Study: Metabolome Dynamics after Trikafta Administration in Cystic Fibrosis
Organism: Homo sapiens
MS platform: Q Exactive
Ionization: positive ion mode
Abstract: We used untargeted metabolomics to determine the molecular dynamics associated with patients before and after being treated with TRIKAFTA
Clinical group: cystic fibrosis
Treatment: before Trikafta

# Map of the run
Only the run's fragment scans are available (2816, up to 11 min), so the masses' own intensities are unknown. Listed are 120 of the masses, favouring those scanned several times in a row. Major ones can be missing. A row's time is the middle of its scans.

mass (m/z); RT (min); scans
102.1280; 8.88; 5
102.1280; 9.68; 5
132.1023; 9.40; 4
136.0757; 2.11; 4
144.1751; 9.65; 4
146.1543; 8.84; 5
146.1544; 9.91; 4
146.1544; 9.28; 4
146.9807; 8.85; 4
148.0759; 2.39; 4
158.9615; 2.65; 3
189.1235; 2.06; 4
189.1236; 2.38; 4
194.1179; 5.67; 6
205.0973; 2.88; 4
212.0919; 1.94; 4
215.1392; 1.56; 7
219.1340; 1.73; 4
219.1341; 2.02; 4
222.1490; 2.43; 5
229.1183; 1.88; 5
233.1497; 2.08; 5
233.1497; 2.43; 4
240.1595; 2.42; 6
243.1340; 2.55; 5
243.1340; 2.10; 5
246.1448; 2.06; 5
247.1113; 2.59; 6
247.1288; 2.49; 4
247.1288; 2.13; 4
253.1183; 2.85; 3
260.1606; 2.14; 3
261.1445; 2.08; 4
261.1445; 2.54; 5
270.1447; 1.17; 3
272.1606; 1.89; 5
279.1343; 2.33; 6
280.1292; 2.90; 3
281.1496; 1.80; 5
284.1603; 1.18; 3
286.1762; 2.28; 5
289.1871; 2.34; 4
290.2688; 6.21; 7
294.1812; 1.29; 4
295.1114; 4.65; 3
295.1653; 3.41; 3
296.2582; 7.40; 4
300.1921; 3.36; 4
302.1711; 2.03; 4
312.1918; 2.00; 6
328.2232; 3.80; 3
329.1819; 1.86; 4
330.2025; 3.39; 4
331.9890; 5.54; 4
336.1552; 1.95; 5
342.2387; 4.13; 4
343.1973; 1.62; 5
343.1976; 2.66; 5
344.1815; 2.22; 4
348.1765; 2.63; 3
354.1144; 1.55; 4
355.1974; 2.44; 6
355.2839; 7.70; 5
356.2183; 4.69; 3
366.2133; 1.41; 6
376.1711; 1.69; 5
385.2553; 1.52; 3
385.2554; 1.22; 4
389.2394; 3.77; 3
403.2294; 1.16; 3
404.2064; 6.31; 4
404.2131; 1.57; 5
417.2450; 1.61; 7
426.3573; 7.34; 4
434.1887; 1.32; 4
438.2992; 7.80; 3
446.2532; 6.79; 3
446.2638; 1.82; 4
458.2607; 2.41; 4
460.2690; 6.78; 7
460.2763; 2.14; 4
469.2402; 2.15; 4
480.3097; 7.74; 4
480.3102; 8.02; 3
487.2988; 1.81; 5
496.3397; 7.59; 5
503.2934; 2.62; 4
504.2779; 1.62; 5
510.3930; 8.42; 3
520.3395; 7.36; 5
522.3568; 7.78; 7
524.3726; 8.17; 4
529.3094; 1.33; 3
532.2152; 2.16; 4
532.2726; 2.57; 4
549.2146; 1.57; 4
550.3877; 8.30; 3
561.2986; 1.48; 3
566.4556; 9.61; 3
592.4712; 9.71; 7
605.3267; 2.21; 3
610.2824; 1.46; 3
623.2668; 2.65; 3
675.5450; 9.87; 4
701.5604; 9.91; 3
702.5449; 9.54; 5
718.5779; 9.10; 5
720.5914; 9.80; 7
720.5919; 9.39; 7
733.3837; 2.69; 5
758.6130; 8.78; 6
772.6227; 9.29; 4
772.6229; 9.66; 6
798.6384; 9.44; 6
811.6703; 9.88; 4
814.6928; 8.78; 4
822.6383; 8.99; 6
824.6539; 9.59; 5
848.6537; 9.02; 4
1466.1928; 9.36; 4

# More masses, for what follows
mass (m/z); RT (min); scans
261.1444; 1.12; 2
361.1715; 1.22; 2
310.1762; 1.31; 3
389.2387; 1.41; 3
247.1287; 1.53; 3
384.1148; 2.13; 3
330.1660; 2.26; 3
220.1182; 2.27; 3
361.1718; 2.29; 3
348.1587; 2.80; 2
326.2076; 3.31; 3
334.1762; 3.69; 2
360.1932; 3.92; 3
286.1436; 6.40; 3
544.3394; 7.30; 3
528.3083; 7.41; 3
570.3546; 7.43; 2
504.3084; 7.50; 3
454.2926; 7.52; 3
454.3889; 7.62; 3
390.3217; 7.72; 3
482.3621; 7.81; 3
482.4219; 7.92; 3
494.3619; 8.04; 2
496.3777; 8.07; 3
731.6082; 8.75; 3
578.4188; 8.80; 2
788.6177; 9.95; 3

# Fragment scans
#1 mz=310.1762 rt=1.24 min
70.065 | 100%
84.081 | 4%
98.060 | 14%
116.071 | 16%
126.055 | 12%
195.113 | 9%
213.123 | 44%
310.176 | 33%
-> [M+H]+ of C15H23N3O4; probably Pro-Pro-Pro, O=C(O)C1CCCN1C(=O)C1CCCN1C(=O)C1CCCN1 or a near isomer. Class: Polypeptides.
Peaks: 70.065 C4H8N+; 84.081 C5H10N+; 98.060 C5H8NO+; 116.071 C5H10NO2+; 126.055 C6H8NO2+; 195.113 C10H15N2O2+; 213.123 C10H17N2O3+ loss of C5H7NO; 310.176 precursor

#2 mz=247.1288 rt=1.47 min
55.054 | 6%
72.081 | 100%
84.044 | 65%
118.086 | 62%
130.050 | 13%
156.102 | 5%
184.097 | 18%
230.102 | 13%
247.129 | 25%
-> [M+H]+ of C10H18N2O5, probably gamma-glutamylvaline, CC(C)C(NC(=O)CCC(N)C(=O)O)C(=O)O. Class: Carboxylic acids and derivatives.
Structure candidates for C10H18N2O5 [M+H]+, most likely first: gamma-glutamylvaline, CC(C)C(NC(=O)CCC(N)C(=O)O)C(=O)O: 0.71; 2-amino-5-[[(1S)-1-carboxybutyl]amino]-5-oxopentanoic acid, CCCC(NC(=O)CCC(N)C(=O)O)C(=O)O: 0.04; other: 0.25
Peaks: 55.054 C4H7+; 72.081 C4H10N+ valine immonium; 84.044 C4H6NO+; 118.086 C5H12NO2+; 130.050 C5H8NO3+; 156.102 C8H14NO2+ loss of C2H5NO3; 184.097 C9H14NO3+ loss of CH5NO2; 230.102 C10H16NO5+ loss of NH3; 247.129 precursor

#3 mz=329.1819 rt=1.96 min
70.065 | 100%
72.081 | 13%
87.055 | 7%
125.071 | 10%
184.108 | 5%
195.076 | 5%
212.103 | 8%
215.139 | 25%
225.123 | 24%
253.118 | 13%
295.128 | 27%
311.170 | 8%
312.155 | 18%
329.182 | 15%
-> [M+H]+ of C14H24N4O5; probably Asn-Pro-Val, CC(C)C(NC(=O)C1CCCN1C(=O)C(N)CC(N)=O)C(=O)O or a near isomer.
Peaks: 70.065 C4H8N+; 72.081 C4H10N+; 87.055 C3H7N2O+; 125.071 C6H9N2O+; 184.108 C8H14N3O2+; 195.076 C9H11N2O3+; 212.103 C9H14N3O3+; 215.139 C10H19N2O3+; 225.123 C11H17N2O3+; 253.118 C12H17N2O4+ loss of C2H8N2O; 311.170 C14H23N4O4+ loss of H2O; 312.155 C14H22N3O5+ loss of NH3; 329.182 precursor

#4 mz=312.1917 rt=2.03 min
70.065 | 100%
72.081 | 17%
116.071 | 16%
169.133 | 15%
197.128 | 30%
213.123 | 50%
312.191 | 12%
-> Putatively Val-pro-pro (C15H25N3O4, [M+H]+): C1CC(C(=O)N2CCCC2C(=O)O)N(C(=O)C(N)C(C)C)C1. Belongs to Polypeptides.
Peaks: 70.065 C4H8N+ pyrrolinium (proline/pyrrolidine immonium); 72.081 C4H10N+ valine immonium; 116.071 C5H10NO2+; 169.133 C9H17N2O+; 197.128 C10H17N2O2+; 213.123 C10H17N2O3+ loss of C5H9NO; 312.191 precursor

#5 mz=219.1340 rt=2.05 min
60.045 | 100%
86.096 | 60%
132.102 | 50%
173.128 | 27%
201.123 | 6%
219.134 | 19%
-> Level 2: Serylleucine | C9H18N2O4 | [M+H]+ | CC(C)CC(NC(=O)C(N)CO)C(=O)O No standard was run, so an isomer is possible. Class: Organic acids and derivatives > Carboxylic acids and derivatives.
Peaks: 60.045 C2H6NO+; 86.096 C5H12N+; 132.102 C6H14NO2+ loss of C3H5NO2; 173.128 C8H17N2O2+ loss of CH2O2; 201.123 C9H17N2O3+ loss of H2O; 219.134 precursor

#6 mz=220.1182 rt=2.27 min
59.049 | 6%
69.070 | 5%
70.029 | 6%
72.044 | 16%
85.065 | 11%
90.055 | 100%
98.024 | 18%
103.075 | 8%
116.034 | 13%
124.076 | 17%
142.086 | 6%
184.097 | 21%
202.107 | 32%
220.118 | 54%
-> [M+H]+ of pantothenic acid (C9H17NO5); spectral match. OC(=O)CCNC(=O)C(O)C(C)(C)CO. (Organooxygen compounds).
Peaks: 59.049 C3H7O+; 69.070 C5H9+; 70.029 C3H4NO+; 72.044 C3H6NO+; 85.065 C5H9O+; 90.055 C3H8NO2+; 98.024 C4H4NO2+; 103.075 C5H11O2+; 116.034 C4H6NO3+; 124.076 C7H10NO+; 142.086 C7H12NO2+ loss of C2H6O3; 184.097 C9H14NO3+ loss of 2 H2O; 202.107 C9H16NO4+ loss of H2O; 220.118 precursor

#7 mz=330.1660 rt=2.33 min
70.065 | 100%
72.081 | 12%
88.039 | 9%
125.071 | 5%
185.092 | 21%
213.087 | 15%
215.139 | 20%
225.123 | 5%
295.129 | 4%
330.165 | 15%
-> [M+H]+ of C14H23N3O6; a weak lead is Asp-Pro-Val, CC(C)C(NC(=O)C1CCCN1C(=O)C(N)CC(=O)O)C(=O)O or something close to it. Class: Carboxylic acids and derivatives.
Peaks: 70.065 C4H8N+; 72.081 C4H10N+; 88.039 C3H6NO2+; 125.071 C6H9N2O+; 185.092 C8H13N2O3+; 213.087 C9H13N2O4+; 215.139 C10H19N2O3+; 225.123 C11H17N2O3+; 295.129 C14H19N2O5+ loss of H2O + NH3; 330.165 precursor

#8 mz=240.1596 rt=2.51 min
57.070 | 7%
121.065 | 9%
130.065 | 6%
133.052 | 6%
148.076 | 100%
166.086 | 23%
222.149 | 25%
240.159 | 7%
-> Neutral formula C13H21NO3 ([M+H]+); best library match Salbutamol, SMILES c1(O)ccc(C(O)CNC(C)(C)C)cc1CO. Belongs to Benzenoids / Benzene and substituted derivatives.
Peaks: 57.070 C4H9+; 121.065 C8H9O+; 130.065 C9H8N+; 166.086 C9H12NO2+ loss of C4H10O; 222.149 C13H20NO2+ loss of H2O; 240.159 precursor

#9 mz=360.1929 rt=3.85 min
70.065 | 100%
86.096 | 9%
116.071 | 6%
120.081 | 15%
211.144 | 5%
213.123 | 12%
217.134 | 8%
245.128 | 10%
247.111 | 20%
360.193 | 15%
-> [M+H]+ of C19H25N3O4; probably Pro-Phe-Pro, O=C(NC(Cc1ccccc1)C(=O)N1CCCC1C(=O)O)C1CCCN1 or a near isomer. Class: Polypeptides.
Peaks: 70.065 C4H8N+; 86.096 C5H12N+; 116.071 C5H10NO2+; 120.081 C8H10N+; 211.144 C11H19N2O2+; 213.123 C10H17N2O3+; 217.134 C13H17N2O+; 245.128 C14H17N2O2+; 247.111 C18H15O+; 360.193 precursor

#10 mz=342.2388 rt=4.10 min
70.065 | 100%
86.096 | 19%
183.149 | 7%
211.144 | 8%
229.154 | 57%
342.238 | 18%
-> [M+H]+, C17H31N3O4, CCC(C)C(N)C(=O)N1CCCC1C(=O)NC(C(=O)O)C(C)CC, diprotin A [level 2] No standard was run, so an isomer is possible. (Organic acids and derivatives > Carboxylic acids and derivatives).
Peaks: 70.065 C4H8N+; 86.096 C5H12N+; 183.149 C10H19N2O+; 211.144 C11H19N2O2+; 229.154 C11H21N2O3+; 342.238 precursor

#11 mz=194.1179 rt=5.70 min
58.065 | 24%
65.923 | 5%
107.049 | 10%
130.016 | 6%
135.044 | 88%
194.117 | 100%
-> Tentatively (4-carboxyphenyl)methyl-trimethylazanium, C[N+](C)(C)Cc1ccc(C(=O)O)cc1 (C11H16NO2, [M]+).
Structure candidates for C11H16NO2 [M]+, most likely first: (4-carboxyphenyl)methyl-trimethylazanium, C[N+](C)(C)Cc1ccc(C(=O)O)cc1: 0.58; (3-carboxyphenyl)methyl-trimethylazanium, C[N+](C)(C)Cc1cccc(C(=O)O)c1: 0.06; other: 0.36
Peaks: 58.065 C3H8N+; 107.049 C7H7O+ loss of C4H9NO; 135.044 C8H7O2+ loss of C3H9N; 194.117 precursor

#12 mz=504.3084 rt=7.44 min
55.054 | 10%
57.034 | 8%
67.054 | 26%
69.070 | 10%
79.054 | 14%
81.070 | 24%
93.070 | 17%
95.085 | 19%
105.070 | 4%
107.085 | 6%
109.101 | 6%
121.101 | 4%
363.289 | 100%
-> lysophosphatidylethanolamine; LPE 20:3; C25H46NO7P; [M+H]+.
Peaks: 55.054 C4H7+; 57.034 C3H5O+; 67.054 C5H7+; 69.070 C5H9+; 79.054 C6H7+; 81.070 C6H9+; 93.070 C7H9+; 95.085 C7H11+; 105.070 C8H9+; 107.085 C8H11+; 109.101 C8H13+; 121.101 C9H13+; 363.289 C23H39O3+

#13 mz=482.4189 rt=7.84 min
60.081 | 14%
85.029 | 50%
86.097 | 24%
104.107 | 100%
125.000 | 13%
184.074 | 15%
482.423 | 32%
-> Level 3: CAR 22:1 | C29H55NO4 | [M+H]+.
Peaks: 60.081 C3H10N+; 85.029 C4H5O2+; 86.097 C5H12N+; 104.107 C5H14NO+; 482.423 precursor

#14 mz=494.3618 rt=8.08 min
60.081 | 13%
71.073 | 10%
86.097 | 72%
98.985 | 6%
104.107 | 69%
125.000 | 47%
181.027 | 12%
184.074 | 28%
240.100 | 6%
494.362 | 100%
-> [M+H]+ of LPC O-17:1, C25H52NO6P.
Peaks: 60.081 C3H10N+; 86.097 C5H12N+; 98.985 H4O4P+; 104.107 C5H14NO+; 125.000 C2H6O4P+; 184.074 C5H15NO4P+; 240.100 C8H19NO5P+; 494.362 precursor

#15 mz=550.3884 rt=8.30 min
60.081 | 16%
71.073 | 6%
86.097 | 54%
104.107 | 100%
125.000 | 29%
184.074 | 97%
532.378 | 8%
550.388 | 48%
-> LPC 20:1, C28H56NO7P, [M+H]+; lysophosphatidylcholine by its class-specific fragments.
Peaks: 60.081 C3H10N+; 86.097 C5H12N+; 104.107 C5H14NO+; 125.000 C2H6O4P+; 184.074 C5H15NO4P+; 532.378 C28H55NO6P+ loss of H2O; 550.388 precursor

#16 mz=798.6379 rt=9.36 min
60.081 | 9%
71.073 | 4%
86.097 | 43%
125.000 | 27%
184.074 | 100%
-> Lipid: PC O-38:3 (C46H88NO7P, [M+H]+). Sum composition; the individual chains are not resolved.
Peaks: 60.081 C3H10N+; 86.097 C5H12N+; 125.000 C2H6O4P+; 184.074 C5H15NO4P+

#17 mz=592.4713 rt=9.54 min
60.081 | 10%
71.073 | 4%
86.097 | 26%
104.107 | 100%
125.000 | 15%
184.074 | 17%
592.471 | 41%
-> [M+H]+ of LPC O-24:1, C32H66NO6P.
Peaks: 60.081 C3H10N+; 86.097 C5H12N+; 104.107 C5H14NO+; 125.000 C2H6O4P+; 184.074 C5H15NO4P+; 592.471 precursor

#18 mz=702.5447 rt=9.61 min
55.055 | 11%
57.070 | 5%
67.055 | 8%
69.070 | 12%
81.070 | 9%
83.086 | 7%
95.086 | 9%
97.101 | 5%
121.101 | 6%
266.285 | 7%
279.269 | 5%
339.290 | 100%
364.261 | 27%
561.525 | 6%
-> [M+H]+ of PE O-34:2, C39H76NO7P.
Peaks: 55.055 C4H7+; 57.070 C4H9+; 67.055 C5H7+; 69.070 C5H9+; 81.070 C6H9+; 83.086 C6H11+; 95.086 C7H11+; 97.101 C7H13+; 121.101 C9H13+; 266.285 C18H36N+; 279.269 C19H35O+; 339.290 C21H39O3+; 561.525 C37H69O3+

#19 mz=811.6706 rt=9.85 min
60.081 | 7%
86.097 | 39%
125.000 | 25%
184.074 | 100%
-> SM 42:3;O2, C47H91N2O6P, [M+H]+; sphingomyelin by its class-specific fragments.
Peaks: 60.081 C3H10N+; 86.097 C5H12N+; 125.000 C2H6O4P+; 184.074 C5H15NO4P+

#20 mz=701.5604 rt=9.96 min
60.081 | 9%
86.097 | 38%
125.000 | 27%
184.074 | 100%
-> Level 3: SM 34:2;O2 | C39H77N2O6P | [M+H]+.
Peaks: 60.081 C3H10N+; 86.097 C5H12N+; 125.000 C2H6O4P+; 184.074 C5H15NO4P+

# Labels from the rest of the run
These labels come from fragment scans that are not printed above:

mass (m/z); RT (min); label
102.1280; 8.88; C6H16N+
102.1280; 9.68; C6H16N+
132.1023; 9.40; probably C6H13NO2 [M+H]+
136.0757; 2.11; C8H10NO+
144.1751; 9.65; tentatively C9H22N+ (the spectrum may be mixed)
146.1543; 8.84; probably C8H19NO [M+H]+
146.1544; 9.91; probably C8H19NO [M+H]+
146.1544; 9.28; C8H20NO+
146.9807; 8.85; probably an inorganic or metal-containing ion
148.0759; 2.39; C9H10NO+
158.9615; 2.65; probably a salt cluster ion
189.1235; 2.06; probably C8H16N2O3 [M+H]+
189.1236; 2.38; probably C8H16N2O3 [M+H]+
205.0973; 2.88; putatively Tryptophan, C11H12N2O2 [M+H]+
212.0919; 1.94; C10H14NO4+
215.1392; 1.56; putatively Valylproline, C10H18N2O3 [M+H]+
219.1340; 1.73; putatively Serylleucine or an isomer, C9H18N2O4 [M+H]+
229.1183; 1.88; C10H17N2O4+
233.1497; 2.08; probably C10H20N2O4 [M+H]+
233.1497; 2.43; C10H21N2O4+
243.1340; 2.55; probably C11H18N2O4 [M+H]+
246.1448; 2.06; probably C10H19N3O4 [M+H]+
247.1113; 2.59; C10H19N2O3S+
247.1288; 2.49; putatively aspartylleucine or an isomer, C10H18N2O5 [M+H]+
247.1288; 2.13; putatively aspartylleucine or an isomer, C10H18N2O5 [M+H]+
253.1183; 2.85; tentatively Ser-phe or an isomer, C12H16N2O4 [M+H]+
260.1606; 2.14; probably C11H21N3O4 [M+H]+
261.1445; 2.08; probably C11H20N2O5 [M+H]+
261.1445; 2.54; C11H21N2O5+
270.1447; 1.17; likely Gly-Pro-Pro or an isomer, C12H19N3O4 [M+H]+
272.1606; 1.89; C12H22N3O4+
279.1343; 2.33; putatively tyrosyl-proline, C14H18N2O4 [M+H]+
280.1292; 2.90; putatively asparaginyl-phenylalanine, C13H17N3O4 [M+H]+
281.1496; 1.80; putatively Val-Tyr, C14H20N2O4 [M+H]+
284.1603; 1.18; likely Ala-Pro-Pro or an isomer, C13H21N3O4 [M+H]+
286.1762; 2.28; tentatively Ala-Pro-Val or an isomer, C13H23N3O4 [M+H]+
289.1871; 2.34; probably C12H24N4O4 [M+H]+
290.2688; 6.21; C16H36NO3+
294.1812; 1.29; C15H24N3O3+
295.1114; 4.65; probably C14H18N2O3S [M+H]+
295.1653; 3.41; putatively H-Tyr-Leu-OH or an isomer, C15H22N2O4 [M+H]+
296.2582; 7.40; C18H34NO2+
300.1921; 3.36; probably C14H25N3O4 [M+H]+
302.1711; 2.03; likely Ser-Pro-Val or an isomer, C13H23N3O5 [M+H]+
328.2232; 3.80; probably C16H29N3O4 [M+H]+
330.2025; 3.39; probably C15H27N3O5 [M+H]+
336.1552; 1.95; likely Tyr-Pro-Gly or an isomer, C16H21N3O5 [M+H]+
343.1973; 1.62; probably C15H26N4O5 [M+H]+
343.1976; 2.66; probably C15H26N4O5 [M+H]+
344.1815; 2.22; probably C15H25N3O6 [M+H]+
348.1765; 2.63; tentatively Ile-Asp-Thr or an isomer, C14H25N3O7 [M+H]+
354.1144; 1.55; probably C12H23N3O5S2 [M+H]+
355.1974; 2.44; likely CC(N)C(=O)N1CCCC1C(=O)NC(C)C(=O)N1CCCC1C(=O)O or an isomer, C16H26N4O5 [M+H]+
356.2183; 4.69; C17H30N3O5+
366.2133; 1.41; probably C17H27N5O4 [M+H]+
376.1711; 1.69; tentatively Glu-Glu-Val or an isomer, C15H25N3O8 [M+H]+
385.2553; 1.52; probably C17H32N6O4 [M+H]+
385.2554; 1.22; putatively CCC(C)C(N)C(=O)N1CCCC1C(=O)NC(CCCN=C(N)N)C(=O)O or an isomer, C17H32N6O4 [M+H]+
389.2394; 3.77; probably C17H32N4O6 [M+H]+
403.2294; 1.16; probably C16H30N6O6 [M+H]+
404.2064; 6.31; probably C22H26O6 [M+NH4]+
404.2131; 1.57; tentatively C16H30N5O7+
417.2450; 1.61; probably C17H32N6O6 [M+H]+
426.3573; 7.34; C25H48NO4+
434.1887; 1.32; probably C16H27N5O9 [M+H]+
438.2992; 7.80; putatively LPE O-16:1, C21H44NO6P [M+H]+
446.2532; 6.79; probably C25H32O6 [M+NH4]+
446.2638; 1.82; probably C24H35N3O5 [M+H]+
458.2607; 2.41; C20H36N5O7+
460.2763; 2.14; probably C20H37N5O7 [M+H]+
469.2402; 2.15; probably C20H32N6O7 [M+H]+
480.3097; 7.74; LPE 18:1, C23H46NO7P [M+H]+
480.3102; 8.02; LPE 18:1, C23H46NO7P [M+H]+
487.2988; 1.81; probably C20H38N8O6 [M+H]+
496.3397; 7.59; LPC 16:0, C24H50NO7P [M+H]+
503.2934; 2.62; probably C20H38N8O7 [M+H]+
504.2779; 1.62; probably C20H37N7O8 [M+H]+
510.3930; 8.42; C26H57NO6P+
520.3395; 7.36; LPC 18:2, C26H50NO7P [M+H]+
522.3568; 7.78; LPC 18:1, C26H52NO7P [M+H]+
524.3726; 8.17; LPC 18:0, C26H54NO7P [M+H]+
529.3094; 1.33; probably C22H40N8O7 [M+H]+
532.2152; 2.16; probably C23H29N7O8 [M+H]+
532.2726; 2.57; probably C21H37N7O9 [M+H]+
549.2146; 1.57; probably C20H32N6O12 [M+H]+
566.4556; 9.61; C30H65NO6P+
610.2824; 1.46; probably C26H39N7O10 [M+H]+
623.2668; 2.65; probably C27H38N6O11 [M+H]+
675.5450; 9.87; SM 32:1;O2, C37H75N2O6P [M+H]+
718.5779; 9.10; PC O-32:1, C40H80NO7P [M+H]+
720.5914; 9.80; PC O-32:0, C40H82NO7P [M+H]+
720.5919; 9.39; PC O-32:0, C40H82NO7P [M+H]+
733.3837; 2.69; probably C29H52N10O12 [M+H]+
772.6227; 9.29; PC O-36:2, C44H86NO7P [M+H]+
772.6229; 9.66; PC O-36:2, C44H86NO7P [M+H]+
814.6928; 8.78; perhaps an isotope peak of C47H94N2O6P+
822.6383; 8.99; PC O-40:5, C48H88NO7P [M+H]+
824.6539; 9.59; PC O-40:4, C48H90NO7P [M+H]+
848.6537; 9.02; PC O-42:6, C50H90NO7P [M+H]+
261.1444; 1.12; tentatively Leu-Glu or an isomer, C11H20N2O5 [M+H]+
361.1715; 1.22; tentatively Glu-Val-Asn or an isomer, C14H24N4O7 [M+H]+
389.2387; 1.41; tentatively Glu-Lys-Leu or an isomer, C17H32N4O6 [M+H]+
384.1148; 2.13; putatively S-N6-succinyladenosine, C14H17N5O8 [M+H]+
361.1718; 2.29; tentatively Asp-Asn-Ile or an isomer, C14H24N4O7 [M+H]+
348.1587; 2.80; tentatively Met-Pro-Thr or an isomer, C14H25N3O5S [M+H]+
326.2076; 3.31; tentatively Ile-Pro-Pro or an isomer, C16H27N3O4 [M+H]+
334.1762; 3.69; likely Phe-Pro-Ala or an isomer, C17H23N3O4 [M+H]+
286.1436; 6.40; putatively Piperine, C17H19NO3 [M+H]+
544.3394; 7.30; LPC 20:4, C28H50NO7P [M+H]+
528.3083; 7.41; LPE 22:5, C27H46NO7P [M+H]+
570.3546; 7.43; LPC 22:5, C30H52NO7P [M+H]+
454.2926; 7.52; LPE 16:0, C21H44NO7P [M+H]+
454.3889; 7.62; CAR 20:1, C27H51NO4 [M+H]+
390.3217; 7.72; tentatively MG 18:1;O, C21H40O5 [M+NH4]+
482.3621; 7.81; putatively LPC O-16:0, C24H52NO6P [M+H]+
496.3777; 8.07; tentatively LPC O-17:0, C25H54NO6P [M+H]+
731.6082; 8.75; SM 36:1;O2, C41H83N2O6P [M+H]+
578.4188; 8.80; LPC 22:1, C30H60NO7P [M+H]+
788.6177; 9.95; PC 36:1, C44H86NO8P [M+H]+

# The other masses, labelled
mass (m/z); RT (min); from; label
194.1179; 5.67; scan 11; tentatively (4-carboxyphenyl)methyl-trimethylazanium, C11H16NO2 [M]+, usually a lab contaminant
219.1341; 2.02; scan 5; putatively Serylleucine or an isomer, C9H18N2O4 [M+H]+
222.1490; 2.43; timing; probably [M+H-H2O]+ of the molecule that gives 240.1595 (putatively Salbutamol)
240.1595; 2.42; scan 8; putatively Salbutamol, C13H21NO3 [M+H]+
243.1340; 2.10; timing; probably [M+H-NH3]+ of the molecule that gives 260.1606 (C11H21N3O4)
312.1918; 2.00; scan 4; putatively Val-pro-pro, C15H25N3O4 [M+H]+
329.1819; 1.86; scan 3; likely Asn-Pro-Val or an isomer, C14H24N4O5 [M+H]+
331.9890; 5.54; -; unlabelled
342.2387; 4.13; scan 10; putatively diprotin A or an isomer, C17H31N3O4 [M+H]+
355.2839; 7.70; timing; probably [M+H-H2O]+ of the molecule that gives 390.3217 (tentatively MG 18:1;O)
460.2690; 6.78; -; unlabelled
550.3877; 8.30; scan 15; LPC 20:1, C28H56NO7P [M+H]+
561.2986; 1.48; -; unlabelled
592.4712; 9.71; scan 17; LPC O-24:1, C32H66NO6P [M+H]+
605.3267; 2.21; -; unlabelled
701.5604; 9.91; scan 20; SM 34:2;O2, C39H77N2O6P [M+H]+
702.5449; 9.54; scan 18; PE O-34:2, C39H76NO7P [M+H]+
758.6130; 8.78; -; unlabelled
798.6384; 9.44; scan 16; PC O-38:3, C46H88NO7P [M+H]+
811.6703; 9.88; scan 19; SM 42:3;O2, C47H91N2O6P [M+H]+
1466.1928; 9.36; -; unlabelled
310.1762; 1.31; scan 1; likely Pro-Pro-Pro or an isomer, C15H23N3O4 [M+H]+
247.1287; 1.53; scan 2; likely gamma-glutamylvaline, C10H18N2O5 [M+H]+
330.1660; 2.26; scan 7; tentatively Asp-Pro-Val or an isomer, C14H23N3O6 [M+H]+
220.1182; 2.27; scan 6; putatively pantothenic acid, C9H17NO5 [M+H]+
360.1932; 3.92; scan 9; likely Pro-Phe-Pro or an isomer, C19H25N3O4 [M+H]+
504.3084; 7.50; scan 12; LPE 20:3, C25H46NO7P [M+H]+
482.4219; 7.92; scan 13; CAR 22:1, C29H55NO4 [M+H]+
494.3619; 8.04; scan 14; LPC O-17:1, C25H52NO6P [M+H]+

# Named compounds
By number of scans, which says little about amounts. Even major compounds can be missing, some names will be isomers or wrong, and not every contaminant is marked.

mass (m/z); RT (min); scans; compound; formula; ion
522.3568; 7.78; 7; LPC 18:1; C26H52NO7P; [M+H]+
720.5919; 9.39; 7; PC O-32:0; C40H82NO7P; [M+H]+
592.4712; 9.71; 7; LPC O-24:1; C32H66NO6P; [M+H]+
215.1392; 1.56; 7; putatively Valylproline; C10H18N2O3; [M+H]+
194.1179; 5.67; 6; tentatively (4-carboxyphenyl)methyl-trimethylazanium, usually a lab contaminant; C11H16NO2; [M]+
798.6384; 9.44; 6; PC O-38:3; C46H88NO7P; [M+H]+
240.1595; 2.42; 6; putatively Salbutamol; C13H21NO3; [M+H]+
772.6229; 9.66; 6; PC O-36:2; C44H86NO7P; [M+H]+
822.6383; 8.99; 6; PC O-40:5; C48H88NO7P; [M+H]+
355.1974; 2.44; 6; likely CC(N)C(=O)N1CCCC1C(=O)NC(C)C(=O)N1CCCC1C(=O)O or an isomer; C16H26N4O5; [M+H]+
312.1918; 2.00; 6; putatively Val-pro-pro; C15H25N3O4; [M+H]+
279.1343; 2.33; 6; putatively tyrosyl-proline; C14H18N2O4; [M+H]+
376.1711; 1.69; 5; tentatively Glu-Glu-Val or an isomer; C15H25N3O8; [M+H]+
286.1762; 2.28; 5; tentatively Ala-Pro-Val or an isomer; C13H23N3O4; [M+H]+
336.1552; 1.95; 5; likely Tyr-Pro-Gly or an isomer; C16H21N3O5; [M+H]+
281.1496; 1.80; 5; putatively Val-Tyr; C14H20N2O4; [M+H]+
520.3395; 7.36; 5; LPC 18:2; C26H50NO7P; [M+H]+
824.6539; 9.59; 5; PC O-40:4; C48H90NO7P; [M+H]+
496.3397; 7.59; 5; LPC 16:0; C24H50NO7P; [M+H]+
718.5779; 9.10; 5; PC O-32:1; C40H80NO7P; [M+H]+
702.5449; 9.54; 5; PE O-34:2; C39H76NO7P; [M+H]+
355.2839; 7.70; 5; tentatively MG 18:1;O; C21H40O5; probably [M+H-H2O]+
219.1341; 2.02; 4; putatively Serylleucine or an isomer; C9H18N2O4; [M+H]+
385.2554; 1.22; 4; putatively CCC(C)C(N)C(=O)N1CCCC1C(=O)NC(CCCN=C(N)N)C(=O)O or an isomer; C17H32N6O4; [M+H]+
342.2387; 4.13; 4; putatively diprotin A or an isomer; C17H31N3O4; [M+H]+
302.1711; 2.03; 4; likely Ser-Pro-Val or an isomer; C13H23N3O5; [M+H]+
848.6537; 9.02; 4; PC O-42:6; C50H90NO7P; [M+H]+
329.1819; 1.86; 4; likely Asn-Pro-Val or an isomer; C14H24N4O5; [M+H]+
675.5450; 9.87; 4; SM 32:1;O2; C37H75N2O6P; [M+H]+
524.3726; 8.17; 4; LPC 18:0; C26H54NO7P; [M+H]+
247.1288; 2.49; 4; putatively aspartylleucine or an isomer; C10H18N2O5; [M+H]+
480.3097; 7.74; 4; LPE 18:1; C23H46NO7P; [M+H]+
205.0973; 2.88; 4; putatively Tryptophan; C11H12N2O2; [M+H]+
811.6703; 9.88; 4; SM 42:3;O2; C47H91N2O6P; [M+H]+
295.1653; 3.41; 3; putatively H-Tyr-Leu-OH or an isomer; C15H22N2O4; [M+H]+
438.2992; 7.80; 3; putatively LPE O-16:1; C21H44NO6P; [M+H]+
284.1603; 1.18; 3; likely Ala-Pro-Pro or an isomer; C13H21N3O4; [M+H]+
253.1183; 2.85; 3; tentatively Ser-phe or an isomer; C12H16N2O4; [M+H]+
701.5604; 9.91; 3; SM 34:2;O2; C39H77N2O6P; [M+H]+
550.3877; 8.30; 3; LPC 20:1; C28H56NO7P; [M+H]+
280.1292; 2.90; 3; putatively asparaginyl-phenylalanine; C13H17N3O4; [M+H]+
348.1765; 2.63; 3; tentatively Ile-Asp-Thr or an isomer; C14H25N3O7; [M+H]+
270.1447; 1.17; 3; likely Gly-Pro-Pro or an isomer; C12H19N3O4; [M+H]+
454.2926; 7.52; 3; LPE 16:0; C21H44NO7P; [M+H]+
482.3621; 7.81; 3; putatively LPC O-16:0; C24H52NO6P; [M+H]+
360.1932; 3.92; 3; likely Pro-Phe-Pro or an isomer; C19H25N3O4; [M+H]+
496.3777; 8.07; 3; tentatively LPC O-17:0; C25H54NO6P; [M+H]+
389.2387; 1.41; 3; tentatively Glu-Lys-Leu or an isomer; C17H32N4O6; [M+H]+
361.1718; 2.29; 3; tentatively Asp-Asn-Ile or an isomer; C14H24N4O7; [M+H]+
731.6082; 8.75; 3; SM 36:1;O2; C41H83N2O6P; [M+H]+
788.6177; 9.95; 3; PC 36:1; C44H86NO8P; [M+H]+
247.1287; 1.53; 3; likely gamma-glutamylvaline; C10H18N2O5; [M+H]+
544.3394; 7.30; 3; LPC 20:4; C28H50NO7P; [M+H]+
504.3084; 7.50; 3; LPE 20:3; C25H46NO7P; [M+H]+
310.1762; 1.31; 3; likely Pro-Pro-Pro or an isomer; C15H23N3O4; [M+H]+
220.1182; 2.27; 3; putatively pantothenic acid; C9H17NO5; [M+H]+
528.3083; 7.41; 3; LPE 22:5; C27H46NO7P; [M+H]+
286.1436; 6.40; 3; putatively Piperine; C17H19NO3; [M+H]+
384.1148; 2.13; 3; putatively S-N6-succinyladenosine; C14H17N5O8; [M+H]+
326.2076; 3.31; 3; tentatively Ile-Pro-Pro or an isomer; C16H27N3O4; [M+H]+
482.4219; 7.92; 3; CAR 22:1; C29H55NO4; [M+H]+
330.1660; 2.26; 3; tentatively Asp-Pro-Val or an isomer; C14H23N3O6; [M+H]+
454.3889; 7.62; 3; CAR 20:1; C27H51NO4; [M+H]+
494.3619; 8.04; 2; LPC O-17:1; C25H52NO6P; [M+H]+
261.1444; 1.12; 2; tentatively Leu-Glu or an isomer; C11H20N2O5; [M+H]+
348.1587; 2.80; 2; tentatively Met-Pro-Thr or an isomer; C14H25N3O5S; [M+H]+
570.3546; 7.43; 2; LPC 22:5; C30H52NO7P; [M+H]+
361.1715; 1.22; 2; tentatively Glu-Val-Asn or an isomer; C14H24N4O7; [M+H]+
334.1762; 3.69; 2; likely Phe-Pro-Ala or an isomer; C17H23N3O4; [M+H]+
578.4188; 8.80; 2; LPC 22:1; C30H60NO7P; [M+H]+